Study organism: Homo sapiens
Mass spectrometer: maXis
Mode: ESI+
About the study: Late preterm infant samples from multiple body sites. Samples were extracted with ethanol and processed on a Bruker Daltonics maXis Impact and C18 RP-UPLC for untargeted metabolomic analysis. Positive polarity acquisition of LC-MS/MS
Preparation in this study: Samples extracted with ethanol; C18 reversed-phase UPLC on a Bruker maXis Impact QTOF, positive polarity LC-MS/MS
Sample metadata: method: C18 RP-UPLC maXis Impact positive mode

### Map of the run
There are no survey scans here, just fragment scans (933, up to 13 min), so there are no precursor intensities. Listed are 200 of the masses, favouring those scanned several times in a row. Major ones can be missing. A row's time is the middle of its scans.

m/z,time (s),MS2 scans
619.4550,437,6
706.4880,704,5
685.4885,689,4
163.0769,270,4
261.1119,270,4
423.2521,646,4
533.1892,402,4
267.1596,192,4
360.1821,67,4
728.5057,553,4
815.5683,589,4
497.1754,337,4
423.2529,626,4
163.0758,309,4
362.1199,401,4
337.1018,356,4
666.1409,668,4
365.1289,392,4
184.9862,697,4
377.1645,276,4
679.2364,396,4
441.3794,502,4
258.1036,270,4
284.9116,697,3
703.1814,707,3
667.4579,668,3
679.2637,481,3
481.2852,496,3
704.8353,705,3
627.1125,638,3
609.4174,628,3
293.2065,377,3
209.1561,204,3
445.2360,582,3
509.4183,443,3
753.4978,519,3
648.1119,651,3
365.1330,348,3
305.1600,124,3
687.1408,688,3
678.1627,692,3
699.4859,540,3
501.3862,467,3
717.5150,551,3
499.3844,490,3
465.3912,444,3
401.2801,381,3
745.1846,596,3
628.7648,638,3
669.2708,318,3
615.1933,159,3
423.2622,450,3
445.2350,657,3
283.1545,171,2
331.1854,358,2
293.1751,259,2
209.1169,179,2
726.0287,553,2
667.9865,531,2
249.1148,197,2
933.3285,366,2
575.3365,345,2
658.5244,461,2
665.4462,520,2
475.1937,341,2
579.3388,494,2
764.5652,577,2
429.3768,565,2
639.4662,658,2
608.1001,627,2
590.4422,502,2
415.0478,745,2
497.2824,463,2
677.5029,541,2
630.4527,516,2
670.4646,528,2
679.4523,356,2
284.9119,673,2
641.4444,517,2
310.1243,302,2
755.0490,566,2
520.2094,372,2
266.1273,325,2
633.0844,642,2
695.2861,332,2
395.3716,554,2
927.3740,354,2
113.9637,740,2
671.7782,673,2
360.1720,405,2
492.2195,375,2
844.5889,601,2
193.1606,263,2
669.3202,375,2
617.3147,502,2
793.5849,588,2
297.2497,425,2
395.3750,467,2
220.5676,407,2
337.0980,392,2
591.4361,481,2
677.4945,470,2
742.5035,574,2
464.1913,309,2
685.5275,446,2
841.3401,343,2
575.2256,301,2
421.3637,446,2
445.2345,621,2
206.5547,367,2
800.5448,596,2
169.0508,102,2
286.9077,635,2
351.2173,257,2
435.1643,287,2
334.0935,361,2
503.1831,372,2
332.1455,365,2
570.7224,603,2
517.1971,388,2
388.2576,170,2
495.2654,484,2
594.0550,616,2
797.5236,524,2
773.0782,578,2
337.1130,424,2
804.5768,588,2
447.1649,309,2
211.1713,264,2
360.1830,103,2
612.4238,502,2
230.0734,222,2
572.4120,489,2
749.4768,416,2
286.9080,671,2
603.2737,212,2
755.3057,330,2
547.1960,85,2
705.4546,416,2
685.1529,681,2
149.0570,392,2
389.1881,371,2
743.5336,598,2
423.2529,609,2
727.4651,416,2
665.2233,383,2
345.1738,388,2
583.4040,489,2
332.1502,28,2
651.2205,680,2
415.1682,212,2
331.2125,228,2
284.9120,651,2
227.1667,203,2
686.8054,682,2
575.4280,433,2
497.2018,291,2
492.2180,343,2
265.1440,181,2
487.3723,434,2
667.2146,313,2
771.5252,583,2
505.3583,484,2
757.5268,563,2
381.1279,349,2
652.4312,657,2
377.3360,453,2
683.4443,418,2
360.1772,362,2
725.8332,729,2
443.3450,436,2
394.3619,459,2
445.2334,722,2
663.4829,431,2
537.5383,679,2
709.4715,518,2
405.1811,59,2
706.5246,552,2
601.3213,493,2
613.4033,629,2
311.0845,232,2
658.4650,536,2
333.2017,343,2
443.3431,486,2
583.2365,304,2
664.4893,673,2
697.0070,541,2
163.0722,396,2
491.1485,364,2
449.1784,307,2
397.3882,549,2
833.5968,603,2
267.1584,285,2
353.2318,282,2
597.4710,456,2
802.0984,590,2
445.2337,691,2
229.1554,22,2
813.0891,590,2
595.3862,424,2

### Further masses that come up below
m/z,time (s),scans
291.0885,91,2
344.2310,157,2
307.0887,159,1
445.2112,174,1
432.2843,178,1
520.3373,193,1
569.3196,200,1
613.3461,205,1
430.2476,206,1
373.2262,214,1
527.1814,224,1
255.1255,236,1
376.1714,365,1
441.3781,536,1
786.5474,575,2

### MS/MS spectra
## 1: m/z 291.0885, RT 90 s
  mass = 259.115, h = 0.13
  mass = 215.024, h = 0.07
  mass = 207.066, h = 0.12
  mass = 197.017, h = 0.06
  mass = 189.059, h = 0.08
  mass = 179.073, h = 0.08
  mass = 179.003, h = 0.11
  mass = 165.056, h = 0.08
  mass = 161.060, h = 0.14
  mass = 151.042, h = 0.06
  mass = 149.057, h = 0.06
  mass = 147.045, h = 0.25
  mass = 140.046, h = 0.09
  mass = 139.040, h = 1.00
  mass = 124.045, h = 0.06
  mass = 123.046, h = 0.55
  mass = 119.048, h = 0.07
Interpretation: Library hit: epicatechin; C15H14O6; [M+H]+; Oc1cc(O)c2c(c1)OC(c1ccc(O)c(O)c1)C(O)C2. Ambiguous: 3`,4,4`,5,7-Pentahydroxyflavan (Oc1cc(O)c2c(c1)OC(c1ccc(O)c(O)c1)CC2O) fits too. Class: Phenylpropanoids and polyketides / Flavonoids.
Assigned peaks: 119.048 C8H7O+; 123.046 C7H7O2+; 139.040 C7H7O3+; 147.045 C9H7O2+; 161.060 C10H9O2+; 165.056 C9H9O3+; 207.066 C11H11O4+

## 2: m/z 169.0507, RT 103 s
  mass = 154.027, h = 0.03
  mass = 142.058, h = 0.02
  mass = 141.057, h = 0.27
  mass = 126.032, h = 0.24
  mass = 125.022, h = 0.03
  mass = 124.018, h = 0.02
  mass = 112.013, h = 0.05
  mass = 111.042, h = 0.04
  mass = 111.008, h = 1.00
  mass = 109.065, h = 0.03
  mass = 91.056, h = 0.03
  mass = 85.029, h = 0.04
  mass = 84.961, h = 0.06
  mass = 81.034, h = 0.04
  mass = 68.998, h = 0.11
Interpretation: [M+H]+ of C8H8O4; best candidate, uncertain: 2,6-Dimethoxyquinone, COC1=CC(=O)C=C(OC)C1=O. (p = 0.60). Class: Organooxygen compounds.
Chance of each structure for C8H8O4 [M+H]+: 2,6-Dimethoxyquinone, COC1=CC(=O)C=C(OC)C1=O 60%; 2,5-Dimethoxy-1,4-benzoquinone, COC1=CC(=O)C(OC)=CC1=O 14%; 4,5-dimethoxycyclohexa-3,5-diene-1,2-dione, COC1=CC(=O)C(=O)C=C1OC 5%; 3,5-dimethoxycyclohexa-3,5-diene-1,2-dione, COC1=CC(=O)C(=O)C(OC)=C1 4%; none of these 17%
Assigned peaks: 68.998 C3HO2+; 81.034 C5H5O+; 111.008 C5H3O3+; 141.057 C7H9O3+

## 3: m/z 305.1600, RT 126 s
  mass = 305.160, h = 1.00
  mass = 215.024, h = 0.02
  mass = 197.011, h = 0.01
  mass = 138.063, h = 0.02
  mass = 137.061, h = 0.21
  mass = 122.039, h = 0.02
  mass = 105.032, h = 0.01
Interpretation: Likely Hexaethylene glycol, OCCOCCOCCOCCOCCOCCO (C12H26O7, [M+Na]+). Another ion of the same compound would help confirm this. (p = 0.77).
Assigned peaks: 137.061 C8H9O2+; 305.160 C12H26NaO7+ precursor

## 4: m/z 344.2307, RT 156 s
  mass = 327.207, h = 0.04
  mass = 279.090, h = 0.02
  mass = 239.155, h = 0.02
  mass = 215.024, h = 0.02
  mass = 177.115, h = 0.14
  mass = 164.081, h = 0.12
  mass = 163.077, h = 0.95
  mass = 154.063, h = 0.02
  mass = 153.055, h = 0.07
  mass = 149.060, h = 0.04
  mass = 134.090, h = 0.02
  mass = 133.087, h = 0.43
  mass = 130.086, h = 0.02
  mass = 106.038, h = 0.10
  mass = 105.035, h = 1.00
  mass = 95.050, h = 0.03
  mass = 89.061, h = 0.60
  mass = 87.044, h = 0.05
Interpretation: Best structure, with high confidence: heptaethylene glycol, OCCOCCOCCOCCOCCOCCOCCO (C14H30O8, [M+NH4]+). (p = 0.96).
Chance of each structure for C14H30O8 [M+NH4]+: heptaethylene glycol, OCCOCCOCCOCCOCCOCCOCCO 96%; none of these 4%
Assigned peaks: 87.044 C4H7O2+; 89.061 C4H9O2+ (*CCOCCO); 105.035 C7H5O+; 133.087 C6H13O3+ (*CCOCCOCCO); 149.060 C9H9O2+; 153.055 C8H9O3+; 163.077 C10H11O2+

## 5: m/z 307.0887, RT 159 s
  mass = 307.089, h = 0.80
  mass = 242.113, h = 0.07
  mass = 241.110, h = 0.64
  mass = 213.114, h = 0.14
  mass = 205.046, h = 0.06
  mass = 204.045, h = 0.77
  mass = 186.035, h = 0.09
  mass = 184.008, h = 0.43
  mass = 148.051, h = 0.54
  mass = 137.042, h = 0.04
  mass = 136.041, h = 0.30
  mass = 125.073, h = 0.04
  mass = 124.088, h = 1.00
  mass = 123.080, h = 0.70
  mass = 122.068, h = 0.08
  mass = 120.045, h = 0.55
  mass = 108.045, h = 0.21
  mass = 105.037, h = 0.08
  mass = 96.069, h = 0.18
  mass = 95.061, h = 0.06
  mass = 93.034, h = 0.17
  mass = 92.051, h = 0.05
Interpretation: Likely Cc1cc(C)nc(NS(=O)(=O)c2ccc(NC=O)cc2)n1 (C13H14N4O3S, [M+H]+). (p = 0.72).
Chance of each structure for C13H14N4O3S [M+H]+: Cc1cc(C)nc(NS(=O)(=O)c2ccc(NC=O)cc2)n1 72%; none of these 28%
Assigned peaks: 92.051 C6H6N+; 93.034 C6H5O+; 95.061 C5H7N2+; 105.037 C4H9OS+; 108.045 C6H6NO+; 120.045 C7H6NO+ (*c1ccc(NC=O)cc1); 123.080 C8H11O+; 124.088 C6H10N3+ (*Nc1nc(C)cc(C)n1); 125.073 C6H9N2O+; 148.051 C7H6N3O+; 184.008 C7H6NO3S+ (*S(=O)(=O)c1ccc(NC=O)cc1); 204.045 C6H10N3O3S+; 213.114 C12H13N4+; 241.110 C13H13N4O+; 307.089 C13H15N4O3S+ precursor

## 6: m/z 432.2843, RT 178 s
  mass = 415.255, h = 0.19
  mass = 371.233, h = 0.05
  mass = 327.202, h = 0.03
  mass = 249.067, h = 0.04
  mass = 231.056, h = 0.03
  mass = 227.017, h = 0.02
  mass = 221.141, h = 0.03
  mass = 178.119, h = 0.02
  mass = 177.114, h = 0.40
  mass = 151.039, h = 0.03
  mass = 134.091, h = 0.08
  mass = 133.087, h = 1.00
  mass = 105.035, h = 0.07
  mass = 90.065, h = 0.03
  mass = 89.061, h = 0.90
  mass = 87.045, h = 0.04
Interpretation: Likely Nonaethylene glycol, OCCOCCOCCOCCOCCOCCOCCOCCOCCO (C18H38O10, [M+NH4]+). (p = 0.86). Class: Organooxygen compounds.
Chance of each structure for C18H38O10 [M+NH4]+: Nonaethylene glycol, OCCOCCOCCOCCOCCOCCOCCOCCOCCO 86%; none of these 14%
Assigned peaks: 87.045 C4H7O2+; 89.061 C4H9O2+ (*CCOCCO); 105.035 C7H5O+; 133.087 C6H13O3+ (*CCOCCOCCO); 177.114 C8H17O4+ (*CCOCCOCCOCCO); 415.255 C18H39O10+

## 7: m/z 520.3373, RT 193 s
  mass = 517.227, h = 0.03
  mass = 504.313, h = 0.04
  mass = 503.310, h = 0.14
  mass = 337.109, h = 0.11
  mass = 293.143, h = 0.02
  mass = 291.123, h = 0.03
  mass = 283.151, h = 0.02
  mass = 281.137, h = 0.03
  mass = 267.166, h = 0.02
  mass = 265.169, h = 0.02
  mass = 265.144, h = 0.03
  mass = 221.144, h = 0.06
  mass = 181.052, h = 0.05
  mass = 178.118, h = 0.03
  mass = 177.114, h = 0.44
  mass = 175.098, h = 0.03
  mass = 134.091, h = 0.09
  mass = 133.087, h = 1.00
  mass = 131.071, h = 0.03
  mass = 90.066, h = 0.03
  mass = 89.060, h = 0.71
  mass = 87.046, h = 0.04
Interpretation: Level 3: C22H46O12 | [M+NH4]+ | undecaethylene glycol or isomer | C(COCCOCCO)OCCOCCOCCOCCOCCOCCOCCOCCO.
Assigned peaks: 87.046 C4H7O2+; 89.060 C4H9O2+; 131.071 C6H11O3+; 133.087 C6H13O3+; 175.098 C8H15O4+; 177.114 C8H17O4+; 503.310 C22H47O12+

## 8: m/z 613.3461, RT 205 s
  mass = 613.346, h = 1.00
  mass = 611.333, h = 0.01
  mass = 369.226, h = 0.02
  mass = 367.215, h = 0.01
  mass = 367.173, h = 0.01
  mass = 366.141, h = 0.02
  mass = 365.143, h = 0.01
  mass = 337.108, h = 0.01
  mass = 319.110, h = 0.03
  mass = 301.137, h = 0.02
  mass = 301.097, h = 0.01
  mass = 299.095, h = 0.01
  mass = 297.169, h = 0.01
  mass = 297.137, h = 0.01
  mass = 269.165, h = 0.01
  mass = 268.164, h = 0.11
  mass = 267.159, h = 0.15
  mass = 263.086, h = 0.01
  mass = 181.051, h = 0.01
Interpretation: Likely HO-PEG13-OH, OCCOCCOCCOCCOCCOCCOCCOCCOCCOCCOCCOCCOCCO (C26H54O14, [M+Na]+). Another ion of the same compound would help confirm this. (p = 0.89).
Assigned peaks: 181.051 C9H9O4+; 297.137 C15H21O6+; 365.143 C13H26NaO10+; 613.346 C26H54NaO14+ precursor

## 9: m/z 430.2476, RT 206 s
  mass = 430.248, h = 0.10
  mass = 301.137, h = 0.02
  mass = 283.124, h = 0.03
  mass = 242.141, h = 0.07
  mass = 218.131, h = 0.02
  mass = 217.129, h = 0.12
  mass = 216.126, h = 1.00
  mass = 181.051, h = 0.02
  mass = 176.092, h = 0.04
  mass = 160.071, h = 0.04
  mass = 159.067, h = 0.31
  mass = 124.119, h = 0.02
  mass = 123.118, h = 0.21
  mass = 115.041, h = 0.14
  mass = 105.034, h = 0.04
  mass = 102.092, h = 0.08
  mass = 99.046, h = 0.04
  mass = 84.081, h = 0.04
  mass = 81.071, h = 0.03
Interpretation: Likely COC(=O)CCC(=O)OCCN1C(C)(C)CC(OC(=O)CCC(=O)OC)CC1(C)C (C21H35NO8, [M+H]+). (p = 0.78). Class: Carboxylic acids and derivatives.
Chance of each structure for C21H35NO8 [M+H]+: COC(=O)CCC(=O)OCCN1C(C)(C)CC(OC(=O)CCC(=O)OC)CC1(C)C 78%; none of these 22%
Assigned peaks: 99.046 C5H7O2+; 102.092 C5H12NO+; 115.041 C5H7O3+ (*C(=O)CCC(=O)OC); 123.118 C9H15+; 159.067 C7H11O4+ (*CCOC(=O)CCC(=O)OC); 176.092 C7H14NO4+; 216.126 C10H18NO4+; 242.141 C12H20NO4+; 430.248 C21H36NO8+ precursor

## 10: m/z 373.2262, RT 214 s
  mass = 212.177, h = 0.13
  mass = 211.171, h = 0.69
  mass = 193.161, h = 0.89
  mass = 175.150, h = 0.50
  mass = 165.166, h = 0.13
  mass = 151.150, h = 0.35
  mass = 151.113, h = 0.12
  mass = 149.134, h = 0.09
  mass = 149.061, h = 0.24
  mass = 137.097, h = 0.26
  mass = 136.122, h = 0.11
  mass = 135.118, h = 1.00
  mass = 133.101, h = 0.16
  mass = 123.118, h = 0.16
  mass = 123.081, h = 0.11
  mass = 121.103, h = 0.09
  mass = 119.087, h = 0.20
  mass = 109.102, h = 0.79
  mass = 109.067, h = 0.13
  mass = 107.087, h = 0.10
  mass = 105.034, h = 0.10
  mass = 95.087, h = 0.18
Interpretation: [M+H]+ of C19H32O7; a weak lead is CC1=C(CCC(C)OC2OC(CO)C(O)C(O)C2O)C(C)(C)CC(=O)C1 or something close to it. (p = 0.51). Class: Fatty Acyls. This scan alone may not settle the call.
Assigned peaks: 95.087 C7H11+; 105.034 C7H5O+; 107.087 C8H11+; 109.067 C7H9O+; 109.102 C8H13+; 119.087 C9H11+; 121.103 C9H13+; 123.081 C8H11O+; 123.118 C9H15+; 133.101 C10H13+; 135.118 C10H15+; 137.097 C9H13O+; 149.061 C9H9O2+; 149.134 C11H17+; 151.113 C10H15O+; 151.150 C11H19+; 175.150 C13H19+; 193.161 C13H21O+; 211.171 C13H23O2+

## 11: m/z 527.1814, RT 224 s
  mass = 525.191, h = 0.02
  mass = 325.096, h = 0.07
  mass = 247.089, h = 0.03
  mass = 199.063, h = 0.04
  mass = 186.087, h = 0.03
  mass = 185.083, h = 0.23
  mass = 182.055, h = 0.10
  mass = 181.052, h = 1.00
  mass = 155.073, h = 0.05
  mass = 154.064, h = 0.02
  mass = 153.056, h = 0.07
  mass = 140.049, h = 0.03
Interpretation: [M+H]+ of C24H30O13; a weak lead is COc1cc(C(=O)OCC2OC(Oc3cc(OC)c(OC)c(OC)c3)C(O)C(O)C2O)cc(OC)c1O or something close to it. (p = 0.53). Class: Tannins.
Chance of each structure for C24H30O13 [M+H]+: COc1cc(C(=O)OCC2OC(Oc3cc(OC)c(OC)c(OC)c3)C(O)C(O)C2O)cc(OC)c1O 12%; COc1cc(OC)c(OC2OC(COC(=O)c3cc(OC)c(O)c(OC)c3)C(O)C(O)C2O)c(OC)c1 (in silico) 4%; none of these 84%
Assigned peaks: 153.056 C8H9O3+; 181.052 C9H9O4+; 185.083 C9H13O4+; 325.096 C15H17O8+

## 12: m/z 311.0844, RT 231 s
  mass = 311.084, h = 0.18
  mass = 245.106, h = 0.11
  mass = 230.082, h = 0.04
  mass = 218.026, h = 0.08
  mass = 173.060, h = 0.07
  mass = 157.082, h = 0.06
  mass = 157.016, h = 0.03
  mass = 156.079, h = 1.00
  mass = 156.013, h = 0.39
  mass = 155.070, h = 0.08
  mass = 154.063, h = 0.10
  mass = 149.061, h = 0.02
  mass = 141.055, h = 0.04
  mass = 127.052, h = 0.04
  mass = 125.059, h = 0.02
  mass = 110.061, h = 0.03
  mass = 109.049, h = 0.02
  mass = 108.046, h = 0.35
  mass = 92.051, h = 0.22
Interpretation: [M+H]+ of C12H14N4O4S; best candidate, uncertain: Sulfadimethoxine, COc1cc(NS(=O)(=O)c2ccc(N)cc2)nc(OC)n1. This scan alone may not settle the call. (p = 0.63).
Chance of each structure for C12H14N4O4S [M+H]+: Sulfadimethoxine, COc1cc(NS(=O)(=O)c2ccc(N)cc2)nc(OC)n1 63%; sulphamoprine, COc1cc(OC)nc(NS(=O)(=O)c2ccc(N)cc2)n1 7%; Sulfadoxine, COc1ncnc(NS(=O)(=O)c2ccc(N)cc2)c1OC 4%; none of these 26%
Assigned peaks: 92.051 C6H6N+; 108.046 C6H6NO+; 127.052 C5H7N2O2+; 155.070 C8H11O3+; 156.013 C6H6NO2S+; 245.106 C12H13N4O2+; 311.084 C12H15N4O4S+ precursor

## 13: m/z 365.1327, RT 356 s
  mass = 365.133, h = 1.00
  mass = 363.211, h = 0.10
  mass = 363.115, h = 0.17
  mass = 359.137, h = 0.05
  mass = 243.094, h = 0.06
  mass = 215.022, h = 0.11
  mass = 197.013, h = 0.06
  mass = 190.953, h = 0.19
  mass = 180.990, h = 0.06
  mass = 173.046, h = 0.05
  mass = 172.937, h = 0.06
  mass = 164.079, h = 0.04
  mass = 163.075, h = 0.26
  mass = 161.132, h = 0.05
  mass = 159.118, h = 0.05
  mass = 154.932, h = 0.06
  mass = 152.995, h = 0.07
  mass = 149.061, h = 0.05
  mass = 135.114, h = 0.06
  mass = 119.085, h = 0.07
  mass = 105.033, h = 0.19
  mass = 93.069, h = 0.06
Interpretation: [M+Na]+ of C20H22O5; best candidate, uncertain: Di(propylene glycol) dibenzoate, CC(COCC(C)OC(=O)c1ccccc1)OC(=O)c1ccccc1. Another ion of the same compound would help confirm this. (p = 0.54).
Assigned peaks: 149.061 C9H9O2+; 159.118 C12H15+; 173.046 C7H9O5+; 365.133 C20H22NaO5+ precursor

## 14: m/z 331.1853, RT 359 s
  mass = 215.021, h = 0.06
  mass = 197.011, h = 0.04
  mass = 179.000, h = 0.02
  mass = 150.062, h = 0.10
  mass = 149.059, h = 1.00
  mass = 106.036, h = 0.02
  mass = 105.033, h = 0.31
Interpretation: [M+Na]+ of C18H28O4; best candidate, uncertain: 2-(2-heptoxyethoxy)ethyl benzoate, CCCCCCCOCCOCCOC(=O)c1ccccc1. (p = 0.58).
Chance of each structure for C18H28O4 [M+Na]+: 2-(2-heptoxyethoxy)ethyl benzoate, CCCCCCCOCCOCCOC(=O)c1ccccc1 58%; none of these 42%

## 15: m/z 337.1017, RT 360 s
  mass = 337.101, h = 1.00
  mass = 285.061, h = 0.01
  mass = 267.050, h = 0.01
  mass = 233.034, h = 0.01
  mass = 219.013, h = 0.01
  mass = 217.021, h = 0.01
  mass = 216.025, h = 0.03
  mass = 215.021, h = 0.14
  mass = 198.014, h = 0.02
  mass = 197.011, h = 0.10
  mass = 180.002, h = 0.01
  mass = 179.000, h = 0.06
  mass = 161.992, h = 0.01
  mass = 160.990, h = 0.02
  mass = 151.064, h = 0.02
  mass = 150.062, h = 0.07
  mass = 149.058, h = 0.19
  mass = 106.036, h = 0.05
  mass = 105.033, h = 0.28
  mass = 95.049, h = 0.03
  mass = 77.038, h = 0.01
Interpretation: Likely Diethylene glycol dibenzoate, O=C(OCCOCCOC(=O)c1ccccc1)c1ccccc1 (C18H18O5, [M+Na]+). (p = 0.88).
Chance of each structure for C18H18O5 [M+Na]+: Diethylene glycol dibenzoate, O=C(OCCOCCOC(=O)c1ccccc1)c1ccccc1 88%; none of these 12%
Assigned peaks: 95.049 C6H7O+; 337.101 C18H18NaO5+ precursor

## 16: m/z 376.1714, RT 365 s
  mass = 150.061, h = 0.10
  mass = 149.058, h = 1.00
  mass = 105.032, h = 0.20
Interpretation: Likely Triethylene glycol dibenzoate, O=C(OCCOCCOCCOC(=O)c1ccccc1)c1ccccc1 (C20H22O6, [M+NH4]+). (p = 0.87). Class: Benzene and substituted derivatives. This scan alone may not settle the call.
Chance of each structure for C20H22O6 [M+NH4]+: Triethylene glycol dibenzoate, O=C(OCCOCCOCCOC(=O)c1ccccc1)c1ccccc1 87%; none of these 13%
Assigned peaks: 105.032 C7H5O+ benzoyl; 149.058 C9H9O2+ (*CCOC(=O)c1ccccc1)

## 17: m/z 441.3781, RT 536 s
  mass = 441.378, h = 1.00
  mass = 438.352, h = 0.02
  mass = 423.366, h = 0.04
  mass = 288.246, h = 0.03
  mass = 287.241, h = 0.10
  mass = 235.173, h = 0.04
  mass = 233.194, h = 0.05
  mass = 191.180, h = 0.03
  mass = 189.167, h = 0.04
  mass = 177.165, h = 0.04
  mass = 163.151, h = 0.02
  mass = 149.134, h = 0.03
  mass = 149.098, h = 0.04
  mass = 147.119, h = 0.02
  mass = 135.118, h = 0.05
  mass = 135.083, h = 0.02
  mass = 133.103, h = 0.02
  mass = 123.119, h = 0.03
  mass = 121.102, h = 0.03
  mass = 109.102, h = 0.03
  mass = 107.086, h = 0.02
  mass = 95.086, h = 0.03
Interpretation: Likely 11-oxo-alpha-amyrin, CC1CCC2(C)CCC3(C)C(=CC(=O)C4C5(C)CCC(O)C(C)(C)C5CCC43C)C2C1C (C30H48O2, [M+H]+). (p = 0.72).
Chance of each structure for C30H48O2 [M+H]+: 11-oxo-alpha-amyrin, CC1CCC2(C)CCC3(C)C(=CC(=O)C4C5(C)CCC(O)C(C)(C)C5CCC43C)C2C1C 72%; 11-oxo-beta-amyrin, CC1(C)CCC2(C)CCC3(C)C(=CC(=O)C4C5(C)CCC(O)C(C)(C)C5CCC43C)C2C1 16%; none of these 12%
Assigned peaks: 95.086 C7H11+; 107.086 C8H11+; 109.102 C8H13+; 121.102 C9H13+; 133.103 C10H13+; 135.118 C10H15+; 149.098 C10H13O+; 149.134 C11H17+; 177.165 C13H21+; 191.180 C14H23+; 287.241 C20H31O+; 423.366 C30H47O+; 441.378 C30H49O2+ precursor

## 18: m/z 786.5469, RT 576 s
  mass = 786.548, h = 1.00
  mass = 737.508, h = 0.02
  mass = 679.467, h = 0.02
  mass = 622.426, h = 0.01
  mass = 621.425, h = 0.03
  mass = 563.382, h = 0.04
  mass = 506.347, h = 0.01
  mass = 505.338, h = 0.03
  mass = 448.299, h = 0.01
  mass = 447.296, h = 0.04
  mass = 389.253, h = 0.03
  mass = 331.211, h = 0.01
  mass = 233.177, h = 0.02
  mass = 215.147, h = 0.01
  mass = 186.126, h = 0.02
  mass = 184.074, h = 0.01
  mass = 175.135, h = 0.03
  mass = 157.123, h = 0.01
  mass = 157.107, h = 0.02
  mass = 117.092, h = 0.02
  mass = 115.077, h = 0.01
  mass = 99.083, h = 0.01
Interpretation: Likely the lipid PC O-36:6 (C44H78NO7P, [M+Na]+). Another ion of the same compound would help confirm this. (p = 0.71).
Assigned peaks: 115.077 C6H11O2+; 117.092 C6H13O2+; 157.123 C9H17O2+; 786.548 C44H78NNaO7P+ precursor

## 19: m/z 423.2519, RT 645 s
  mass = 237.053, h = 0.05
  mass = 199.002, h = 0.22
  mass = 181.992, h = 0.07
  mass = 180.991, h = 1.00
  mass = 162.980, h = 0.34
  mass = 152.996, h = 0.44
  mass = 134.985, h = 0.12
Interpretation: [M+H]+ of C20H39O7P; best candidate, uncertain: dibutyl 2-dibutoxyphosphorylbutanedioate, CCCCOC(=O)CC(C(=O)OCCCC)P(=O)(OCCCC)OCCCC. This scan alone may not settle the call. (p = 0.58).
Chance of each structure for C20H39O7P [M+H]+: dibutyl 2-dibutoxyphosphorylbutanedioate, CCCCOC(=O)CC(C(=O)OCCCC)P(=O)(OCCCC)OCCCC 58%; none of these 42%
Assigned peaks: 134.985 C3H4O4P+; 152.996 C3H6O5P+; 162.980 C4H4O5P+; 180.991 C4H6O6P+; 237.053 C8H14O6P+

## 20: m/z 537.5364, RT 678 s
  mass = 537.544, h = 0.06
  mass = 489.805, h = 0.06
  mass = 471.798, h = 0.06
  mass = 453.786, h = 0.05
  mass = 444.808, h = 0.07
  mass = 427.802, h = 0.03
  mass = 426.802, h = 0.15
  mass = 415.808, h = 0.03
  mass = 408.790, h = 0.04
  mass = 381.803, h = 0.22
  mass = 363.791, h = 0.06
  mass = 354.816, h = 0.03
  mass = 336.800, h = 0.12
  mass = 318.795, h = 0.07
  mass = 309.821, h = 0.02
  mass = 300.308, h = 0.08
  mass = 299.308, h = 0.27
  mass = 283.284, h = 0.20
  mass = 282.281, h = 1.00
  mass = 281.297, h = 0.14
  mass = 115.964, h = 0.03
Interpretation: [M+H]+ of C34H68N2O2; a weak lead is N-[2-(hexadecanoylamino)ethyl]hexadecanamide, CCCCCCCCCCCCCCCC(=O)NCCNC(=O)CCCCCCCCCCCCCCC or something close to it. (p = 0.66). Class: Fatty Acyls.
Assigned peaks: 281.297 C18H37N2+; 282.281 C18H36NO+; 299.308 C18H39N2O+

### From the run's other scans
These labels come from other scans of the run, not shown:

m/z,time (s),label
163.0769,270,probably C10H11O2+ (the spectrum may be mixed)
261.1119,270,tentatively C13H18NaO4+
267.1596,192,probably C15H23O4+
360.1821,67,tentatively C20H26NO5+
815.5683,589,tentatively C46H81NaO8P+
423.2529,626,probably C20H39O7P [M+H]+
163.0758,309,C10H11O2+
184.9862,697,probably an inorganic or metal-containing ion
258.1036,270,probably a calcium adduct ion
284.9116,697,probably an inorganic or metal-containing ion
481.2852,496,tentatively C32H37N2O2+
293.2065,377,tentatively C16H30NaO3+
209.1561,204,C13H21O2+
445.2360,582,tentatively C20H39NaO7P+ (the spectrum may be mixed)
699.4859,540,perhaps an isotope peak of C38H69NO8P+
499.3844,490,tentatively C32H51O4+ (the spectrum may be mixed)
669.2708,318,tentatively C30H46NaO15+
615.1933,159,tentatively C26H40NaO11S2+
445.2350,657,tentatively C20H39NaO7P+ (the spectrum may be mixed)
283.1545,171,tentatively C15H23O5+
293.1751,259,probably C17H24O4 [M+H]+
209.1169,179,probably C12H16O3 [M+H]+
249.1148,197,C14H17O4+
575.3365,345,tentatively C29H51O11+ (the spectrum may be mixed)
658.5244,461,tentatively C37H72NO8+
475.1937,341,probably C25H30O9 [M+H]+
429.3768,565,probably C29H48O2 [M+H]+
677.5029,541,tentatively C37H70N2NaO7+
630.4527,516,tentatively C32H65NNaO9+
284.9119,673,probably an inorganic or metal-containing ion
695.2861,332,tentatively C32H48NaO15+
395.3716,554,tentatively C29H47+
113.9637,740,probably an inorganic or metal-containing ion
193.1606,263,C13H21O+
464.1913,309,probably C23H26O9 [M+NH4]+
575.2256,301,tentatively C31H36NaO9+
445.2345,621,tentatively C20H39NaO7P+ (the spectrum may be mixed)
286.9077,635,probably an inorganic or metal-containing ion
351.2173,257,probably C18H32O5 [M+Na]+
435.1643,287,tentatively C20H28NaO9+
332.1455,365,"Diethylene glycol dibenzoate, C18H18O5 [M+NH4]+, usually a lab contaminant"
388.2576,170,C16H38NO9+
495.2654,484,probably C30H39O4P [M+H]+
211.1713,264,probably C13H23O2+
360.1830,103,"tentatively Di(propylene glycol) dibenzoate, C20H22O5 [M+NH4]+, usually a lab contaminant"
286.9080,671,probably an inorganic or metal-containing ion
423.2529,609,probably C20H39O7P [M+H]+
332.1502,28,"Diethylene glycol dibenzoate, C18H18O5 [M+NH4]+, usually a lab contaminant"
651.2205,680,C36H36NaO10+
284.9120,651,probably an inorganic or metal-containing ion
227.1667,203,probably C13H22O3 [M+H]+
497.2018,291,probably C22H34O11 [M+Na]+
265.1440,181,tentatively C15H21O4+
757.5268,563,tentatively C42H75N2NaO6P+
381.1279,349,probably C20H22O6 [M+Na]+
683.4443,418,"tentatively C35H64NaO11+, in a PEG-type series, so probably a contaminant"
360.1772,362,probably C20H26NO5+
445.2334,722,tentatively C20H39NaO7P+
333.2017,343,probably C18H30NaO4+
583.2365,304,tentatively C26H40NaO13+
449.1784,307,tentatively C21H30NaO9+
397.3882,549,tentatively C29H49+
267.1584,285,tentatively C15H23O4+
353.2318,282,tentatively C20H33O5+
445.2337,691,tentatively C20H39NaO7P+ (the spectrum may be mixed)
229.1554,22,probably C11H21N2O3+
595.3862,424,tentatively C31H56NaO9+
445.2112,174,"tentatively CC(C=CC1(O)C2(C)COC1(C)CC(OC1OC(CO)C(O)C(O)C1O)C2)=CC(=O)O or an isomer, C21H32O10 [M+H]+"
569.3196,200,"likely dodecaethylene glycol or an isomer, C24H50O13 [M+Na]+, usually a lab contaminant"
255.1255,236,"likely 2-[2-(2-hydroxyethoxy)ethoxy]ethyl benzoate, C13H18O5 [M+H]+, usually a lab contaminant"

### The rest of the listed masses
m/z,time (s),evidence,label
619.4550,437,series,"likely a PEG-type polymer or detergent, in a series with steps of C2H4O"
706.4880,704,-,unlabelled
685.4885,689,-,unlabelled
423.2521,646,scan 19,"tentatively dibutyl 2-dibutoxyphosphorylbutanedioate, C20H39O7P [M+H]+, usually a lab contaminant"
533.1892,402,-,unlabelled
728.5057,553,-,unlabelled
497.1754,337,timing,probably [M+Na]+ of the molecule that gives 475.1937 (C25H30O9)
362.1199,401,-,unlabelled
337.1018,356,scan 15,"likely Diethylene glycol dibenzoate, C18H18O5 [M+Na]+, usually a lab contaminant"
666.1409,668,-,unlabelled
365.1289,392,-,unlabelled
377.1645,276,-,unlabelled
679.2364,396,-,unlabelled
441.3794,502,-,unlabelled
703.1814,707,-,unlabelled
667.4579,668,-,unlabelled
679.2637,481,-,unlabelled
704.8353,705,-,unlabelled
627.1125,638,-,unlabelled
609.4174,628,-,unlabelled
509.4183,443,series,"likely a PEG-type polymer or detergent, in a series with steps of C2H4O"
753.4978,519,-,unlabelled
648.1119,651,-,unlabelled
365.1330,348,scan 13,"tentatively Di(propylene glycol) dibenzoate, C20H22O5 [M+Na]+, usually a lab contaminant"
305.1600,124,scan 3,"likely Hexaethylene glycol, C12H26O7 [M+Na]+, usually a lab contaminant"
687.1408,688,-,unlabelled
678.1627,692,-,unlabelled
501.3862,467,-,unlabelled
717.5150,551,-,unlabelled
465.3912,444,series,"likely a PEG-type polymer or detergent, in a series with steps of C2H4O"
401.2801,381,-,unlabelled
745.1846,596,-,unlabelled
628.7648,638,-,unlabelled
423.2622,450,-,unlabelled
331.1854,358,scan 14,"tentatively 2-(2-heptoxyethoxy)ethyl benzoate, C18H28O4 [M+Na]+, usually a lab contaminant"
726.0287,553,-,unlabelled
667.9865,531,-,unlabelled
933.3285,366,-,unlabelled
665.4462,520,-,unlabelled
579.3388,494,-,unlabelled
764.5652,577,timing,probably [M+H]+ of the molecule that gives 786.5474 (likely PC O-36:6)
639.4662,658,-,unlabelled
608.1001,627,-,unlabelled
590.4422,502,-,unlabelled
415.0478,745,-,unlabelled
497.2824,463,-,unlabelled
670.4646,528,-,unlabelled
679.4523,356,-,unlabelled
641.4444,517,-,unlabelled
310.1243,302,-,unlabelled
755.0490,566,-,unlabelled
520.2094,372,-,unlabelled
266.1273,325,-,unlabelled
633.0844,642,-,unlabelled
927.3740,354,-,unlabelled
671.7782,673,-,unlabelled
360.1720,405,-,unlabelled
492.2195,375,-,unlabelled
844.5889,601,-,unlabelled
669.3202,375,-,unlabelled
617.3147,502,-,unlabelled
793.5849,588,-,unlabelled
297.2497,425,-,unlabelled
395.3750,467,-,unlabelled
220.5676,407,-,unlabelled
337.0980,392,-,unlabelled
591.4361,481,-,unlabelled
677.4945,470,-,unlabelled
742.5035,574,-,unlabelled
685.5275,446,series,"likely a PEG-type polymer or detergent, in a series with steps of C2H4O"
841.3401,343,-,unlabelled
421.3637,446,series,"likely a PEG-type polymer or detergent, in a series with steps of C2H4O"
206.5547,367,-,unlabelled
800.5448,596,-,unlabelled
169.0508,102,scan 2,"tentatively 2,6-Dimethoxyquinone, C8H8O4 [M+H]+"
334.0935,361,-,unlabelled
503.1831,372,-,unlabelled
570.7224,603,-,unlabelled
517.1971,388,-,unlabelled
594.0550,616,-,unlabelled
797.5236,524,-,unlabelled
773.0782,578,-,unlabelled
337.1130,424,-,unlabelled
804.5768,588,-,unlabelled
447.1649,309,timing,probably [M+H]+ of the molecule that gives 464.1913 (C23H26O9)
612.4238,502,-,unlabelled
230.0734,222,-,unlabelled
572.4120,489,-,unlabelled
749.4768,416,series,"likely a PEG-type polymer or detergent, in a series with steps of C2H4O"
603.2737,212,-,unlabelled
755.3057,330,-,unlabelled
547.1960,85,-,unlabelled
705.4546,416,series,"likely a PEG-type polymer or detergent, in a series with steps of C2H4O"
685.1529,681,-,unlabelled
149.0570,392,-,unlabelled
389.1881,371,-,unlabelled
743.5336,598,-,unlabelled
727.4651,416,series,"likely a PEG-type polymer or detergent, in a series with steps of C2H4O"
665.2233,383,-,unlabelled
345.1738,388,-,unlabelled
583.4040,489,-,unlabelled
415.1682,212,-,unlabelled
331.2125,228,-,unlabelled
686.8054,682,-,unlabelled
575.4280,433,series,"likely a PEG-type polymer or detergent, in a series with steps of C2H4O"
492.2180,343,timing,probably [M+NH4]+ of the molecule that gives 475.1937 (C25H30O9)
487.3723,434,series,"likely a PEG-type polymer or detergent, in a series with steps of C2H4O"
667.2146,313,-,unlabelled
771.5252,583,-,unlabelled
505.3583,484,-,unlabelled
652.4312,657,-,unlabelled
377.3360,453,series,"likely a PEG-type polymer or detergent, in a series with steps of C2H4O"
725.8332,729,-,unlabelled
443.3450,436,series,"likely a PEG-type polymer or detergent, in a series with steps of C2H4O"
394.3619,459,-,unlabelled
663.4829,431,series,"likely a PEG-type polymer or detergent, in a series with steps of C2H4O"
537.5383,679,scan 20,"tentatively N-[2-(hexadecanoylamino)ethyl]hexadecanamide or an isomer, C34H68N2O2 [M+H]+, usually a lab contaminant"
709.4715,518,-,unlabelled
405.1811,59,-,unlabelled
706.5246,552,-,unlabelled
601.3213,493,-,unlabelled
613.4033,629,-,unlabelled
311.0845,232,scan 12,"tentatively Sulfadimethoxine, C12H14N4O4S [M+H]+, often an added standard"
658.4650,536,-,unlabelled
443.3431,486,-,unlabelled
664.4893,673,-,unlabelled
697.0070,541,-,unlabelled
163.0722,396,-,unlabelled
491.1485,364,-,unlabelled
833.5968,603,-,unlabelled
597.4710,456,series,"likely a PEG-type polymer or detergent, in a series with steps of C2H4O"
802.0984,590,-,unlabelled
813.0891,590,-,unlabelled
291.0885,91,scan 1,"putatively epicatechin or an isomer, C15H14O6 [M+H]+"
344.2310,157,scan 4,"heptaethylene glycol, C14H30O8 [M+NH4]+, usually a lab contaminant"
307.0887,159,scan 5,"likely Cc1cc(C)nc(NS(=O)(=O)c2ccc(NC=O)cc2)n1, C13H14N4O3S [M+H]+"
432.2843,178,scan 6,"likely Nonaethylene glycol, C18H38O10 [M+NH4]+, usually a lab contaminant"
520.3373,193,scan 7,"tentatively undecaethylene glycol or an isomer, C22H46O12 [M+NH4]+, usually a lab contaminant"
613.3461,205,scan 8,"likely HO-PEG13-OH, C26H54O14 [M+Na]+, usually a lab contaminant"
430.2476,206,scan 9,"likely COC(=O)CCC(=O)OCCN1C(C)(C)CC(OC(=O)CCC(=O)OC)CC1(C)C, C21H35NO8 [M+H]+, usually a lab contaminant"
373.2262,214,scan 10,"tentatively CC1=C(CCC(C)OC2OC(CO)C(O)C(O)C2O)C(C)(C)CC(=O)C1 or an isomer, C19H32O7 [M+H]+"
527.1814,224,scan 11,"tentatively COc1cc(C(=O)OCC2OC(Oc3cc(OC)c(OC)c(OC)c3)C(O)C(O)C2O)cc(OC)c1O or an isomer, C24H30O13 [M+H]+"
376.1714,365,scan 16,"likely Triethylene glycol dibenzoate, C20H22O6 [M+NH4]+, usually a lab contaminant"
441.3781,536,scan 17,"likely 11-oxo-alpha-amyrin, C30H48O2 [M+H]+"
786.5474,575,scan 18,"likely PC O-36:6, C44H78NO7P [M+Na]+"

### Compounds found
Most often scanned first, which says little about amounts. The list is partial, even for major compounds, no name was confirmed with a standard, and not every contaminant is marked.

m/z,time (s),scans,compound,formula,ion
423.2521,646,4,"tentatively dibutyl 2-dibutoxyphosphorylbutanedioate, usually a lab contaminant",C20H39O7P,[M+H]+
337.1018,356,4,"likely Diethylene glycol dibenzoate, usually a lab contaminant",C18H18O5,[M+Na]+
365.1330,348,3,"tentatively Di(propylene glycol) dibenzoate, usually a lab contaminant",C20H22O5,[M+Na]+
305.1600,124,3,"likely Hexaethylene glycol, usually a lab contaminant",C12H26O7,[M+Na]+
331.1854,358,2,"tentatively 2-(2-heptoxyethoxy)ethyl benzoate, usually a lab contaminant",C18H28O4,[M+Na]+
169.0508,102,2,"tentatively 2,6-Dimethoxyquinone",C8H8O4,[M+H]+
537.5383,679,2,"tentatively N-[2-(hexadecanoylamino)ethyl]hexadecanamide or an isomer, usually a lab contaminant",C34H68N2O2,[M+H]+
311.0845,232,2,"tentatively Sulfadimethoxine, often an added standard",C12H14N4O4S,[M+H]+
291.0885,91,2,putatively epicatechin or an isomer,C15H14O6,[M+H]+
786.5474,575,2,likely PC O-36:6,C44H78NO7P,[M+Na]+
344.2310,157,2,"heptaethylene glycol, usually a lab contaminant",C14H30O8,[M+NH4]+
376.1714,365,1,"likely Triethylene glycol dibenzoate, usually a lab contaminant",C20H22O6,[M+NH4]+
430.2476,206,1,"likely COC(=O)CCC(=O)OCCN1C(C)(C)CC(OC(=O)CCC(=O)OC)CC1(C)C, usually a lab contaminant",C21H35NO8,[M+H]+
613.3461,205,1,"likely HO-PEG13-OH, usually a lab contaminant",C26H54O14,[M+Na]+
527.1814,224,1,tentatively COc1cc(C(=O)OCC2OC(Oc3cc(OC)c(OC)c(OC)c3)C(O)C(O)C2O)cc(OC)c1O or an isomer,C24H30O13,[M+H]+
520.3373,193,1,"tentatively undecaethylene glycol or an isomer, usually a lab contaminant",C22H46O12,[M+NH4]+
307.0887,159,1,likely Cc1cc(C)nc(NS(=O)(=O)c2ccc(NC=O)cc2)n1,C13H14N4O3S,[M+H]+
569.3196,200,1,"likely dodecaethylene glycol or an isomer, usually a lab contaminant",C24H50O13,[M+Na]+
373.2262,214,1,tentatively CC1=C(CCC(C)OC2OC(CO)C(O)C(O)C2O)C(C)(C)CC(=O)C1 or an isomer,C19H32O7,[M+H]+
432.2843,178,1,"likely Nonaethylene glycol, usually a lab contaminant",C18H38O10,[M+NH4]+
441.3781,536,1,likely 11-oxo-alpha-amyrin,C30H48O2,[M+H]+
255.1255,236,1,"likely 2-[2-(2-hydroxyethoxy)ethoxy]ethyl benzoate, usually a lab contaminant",C13H18O5,[M+H]+
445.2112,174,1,tentatively CC(C=CC1(O)C2(C)COC1(C)CC(OC1OC(CO)C(O)C(O)C1O)C2)=CC(=O)O or an isomer,C21H32O10,[M+H]+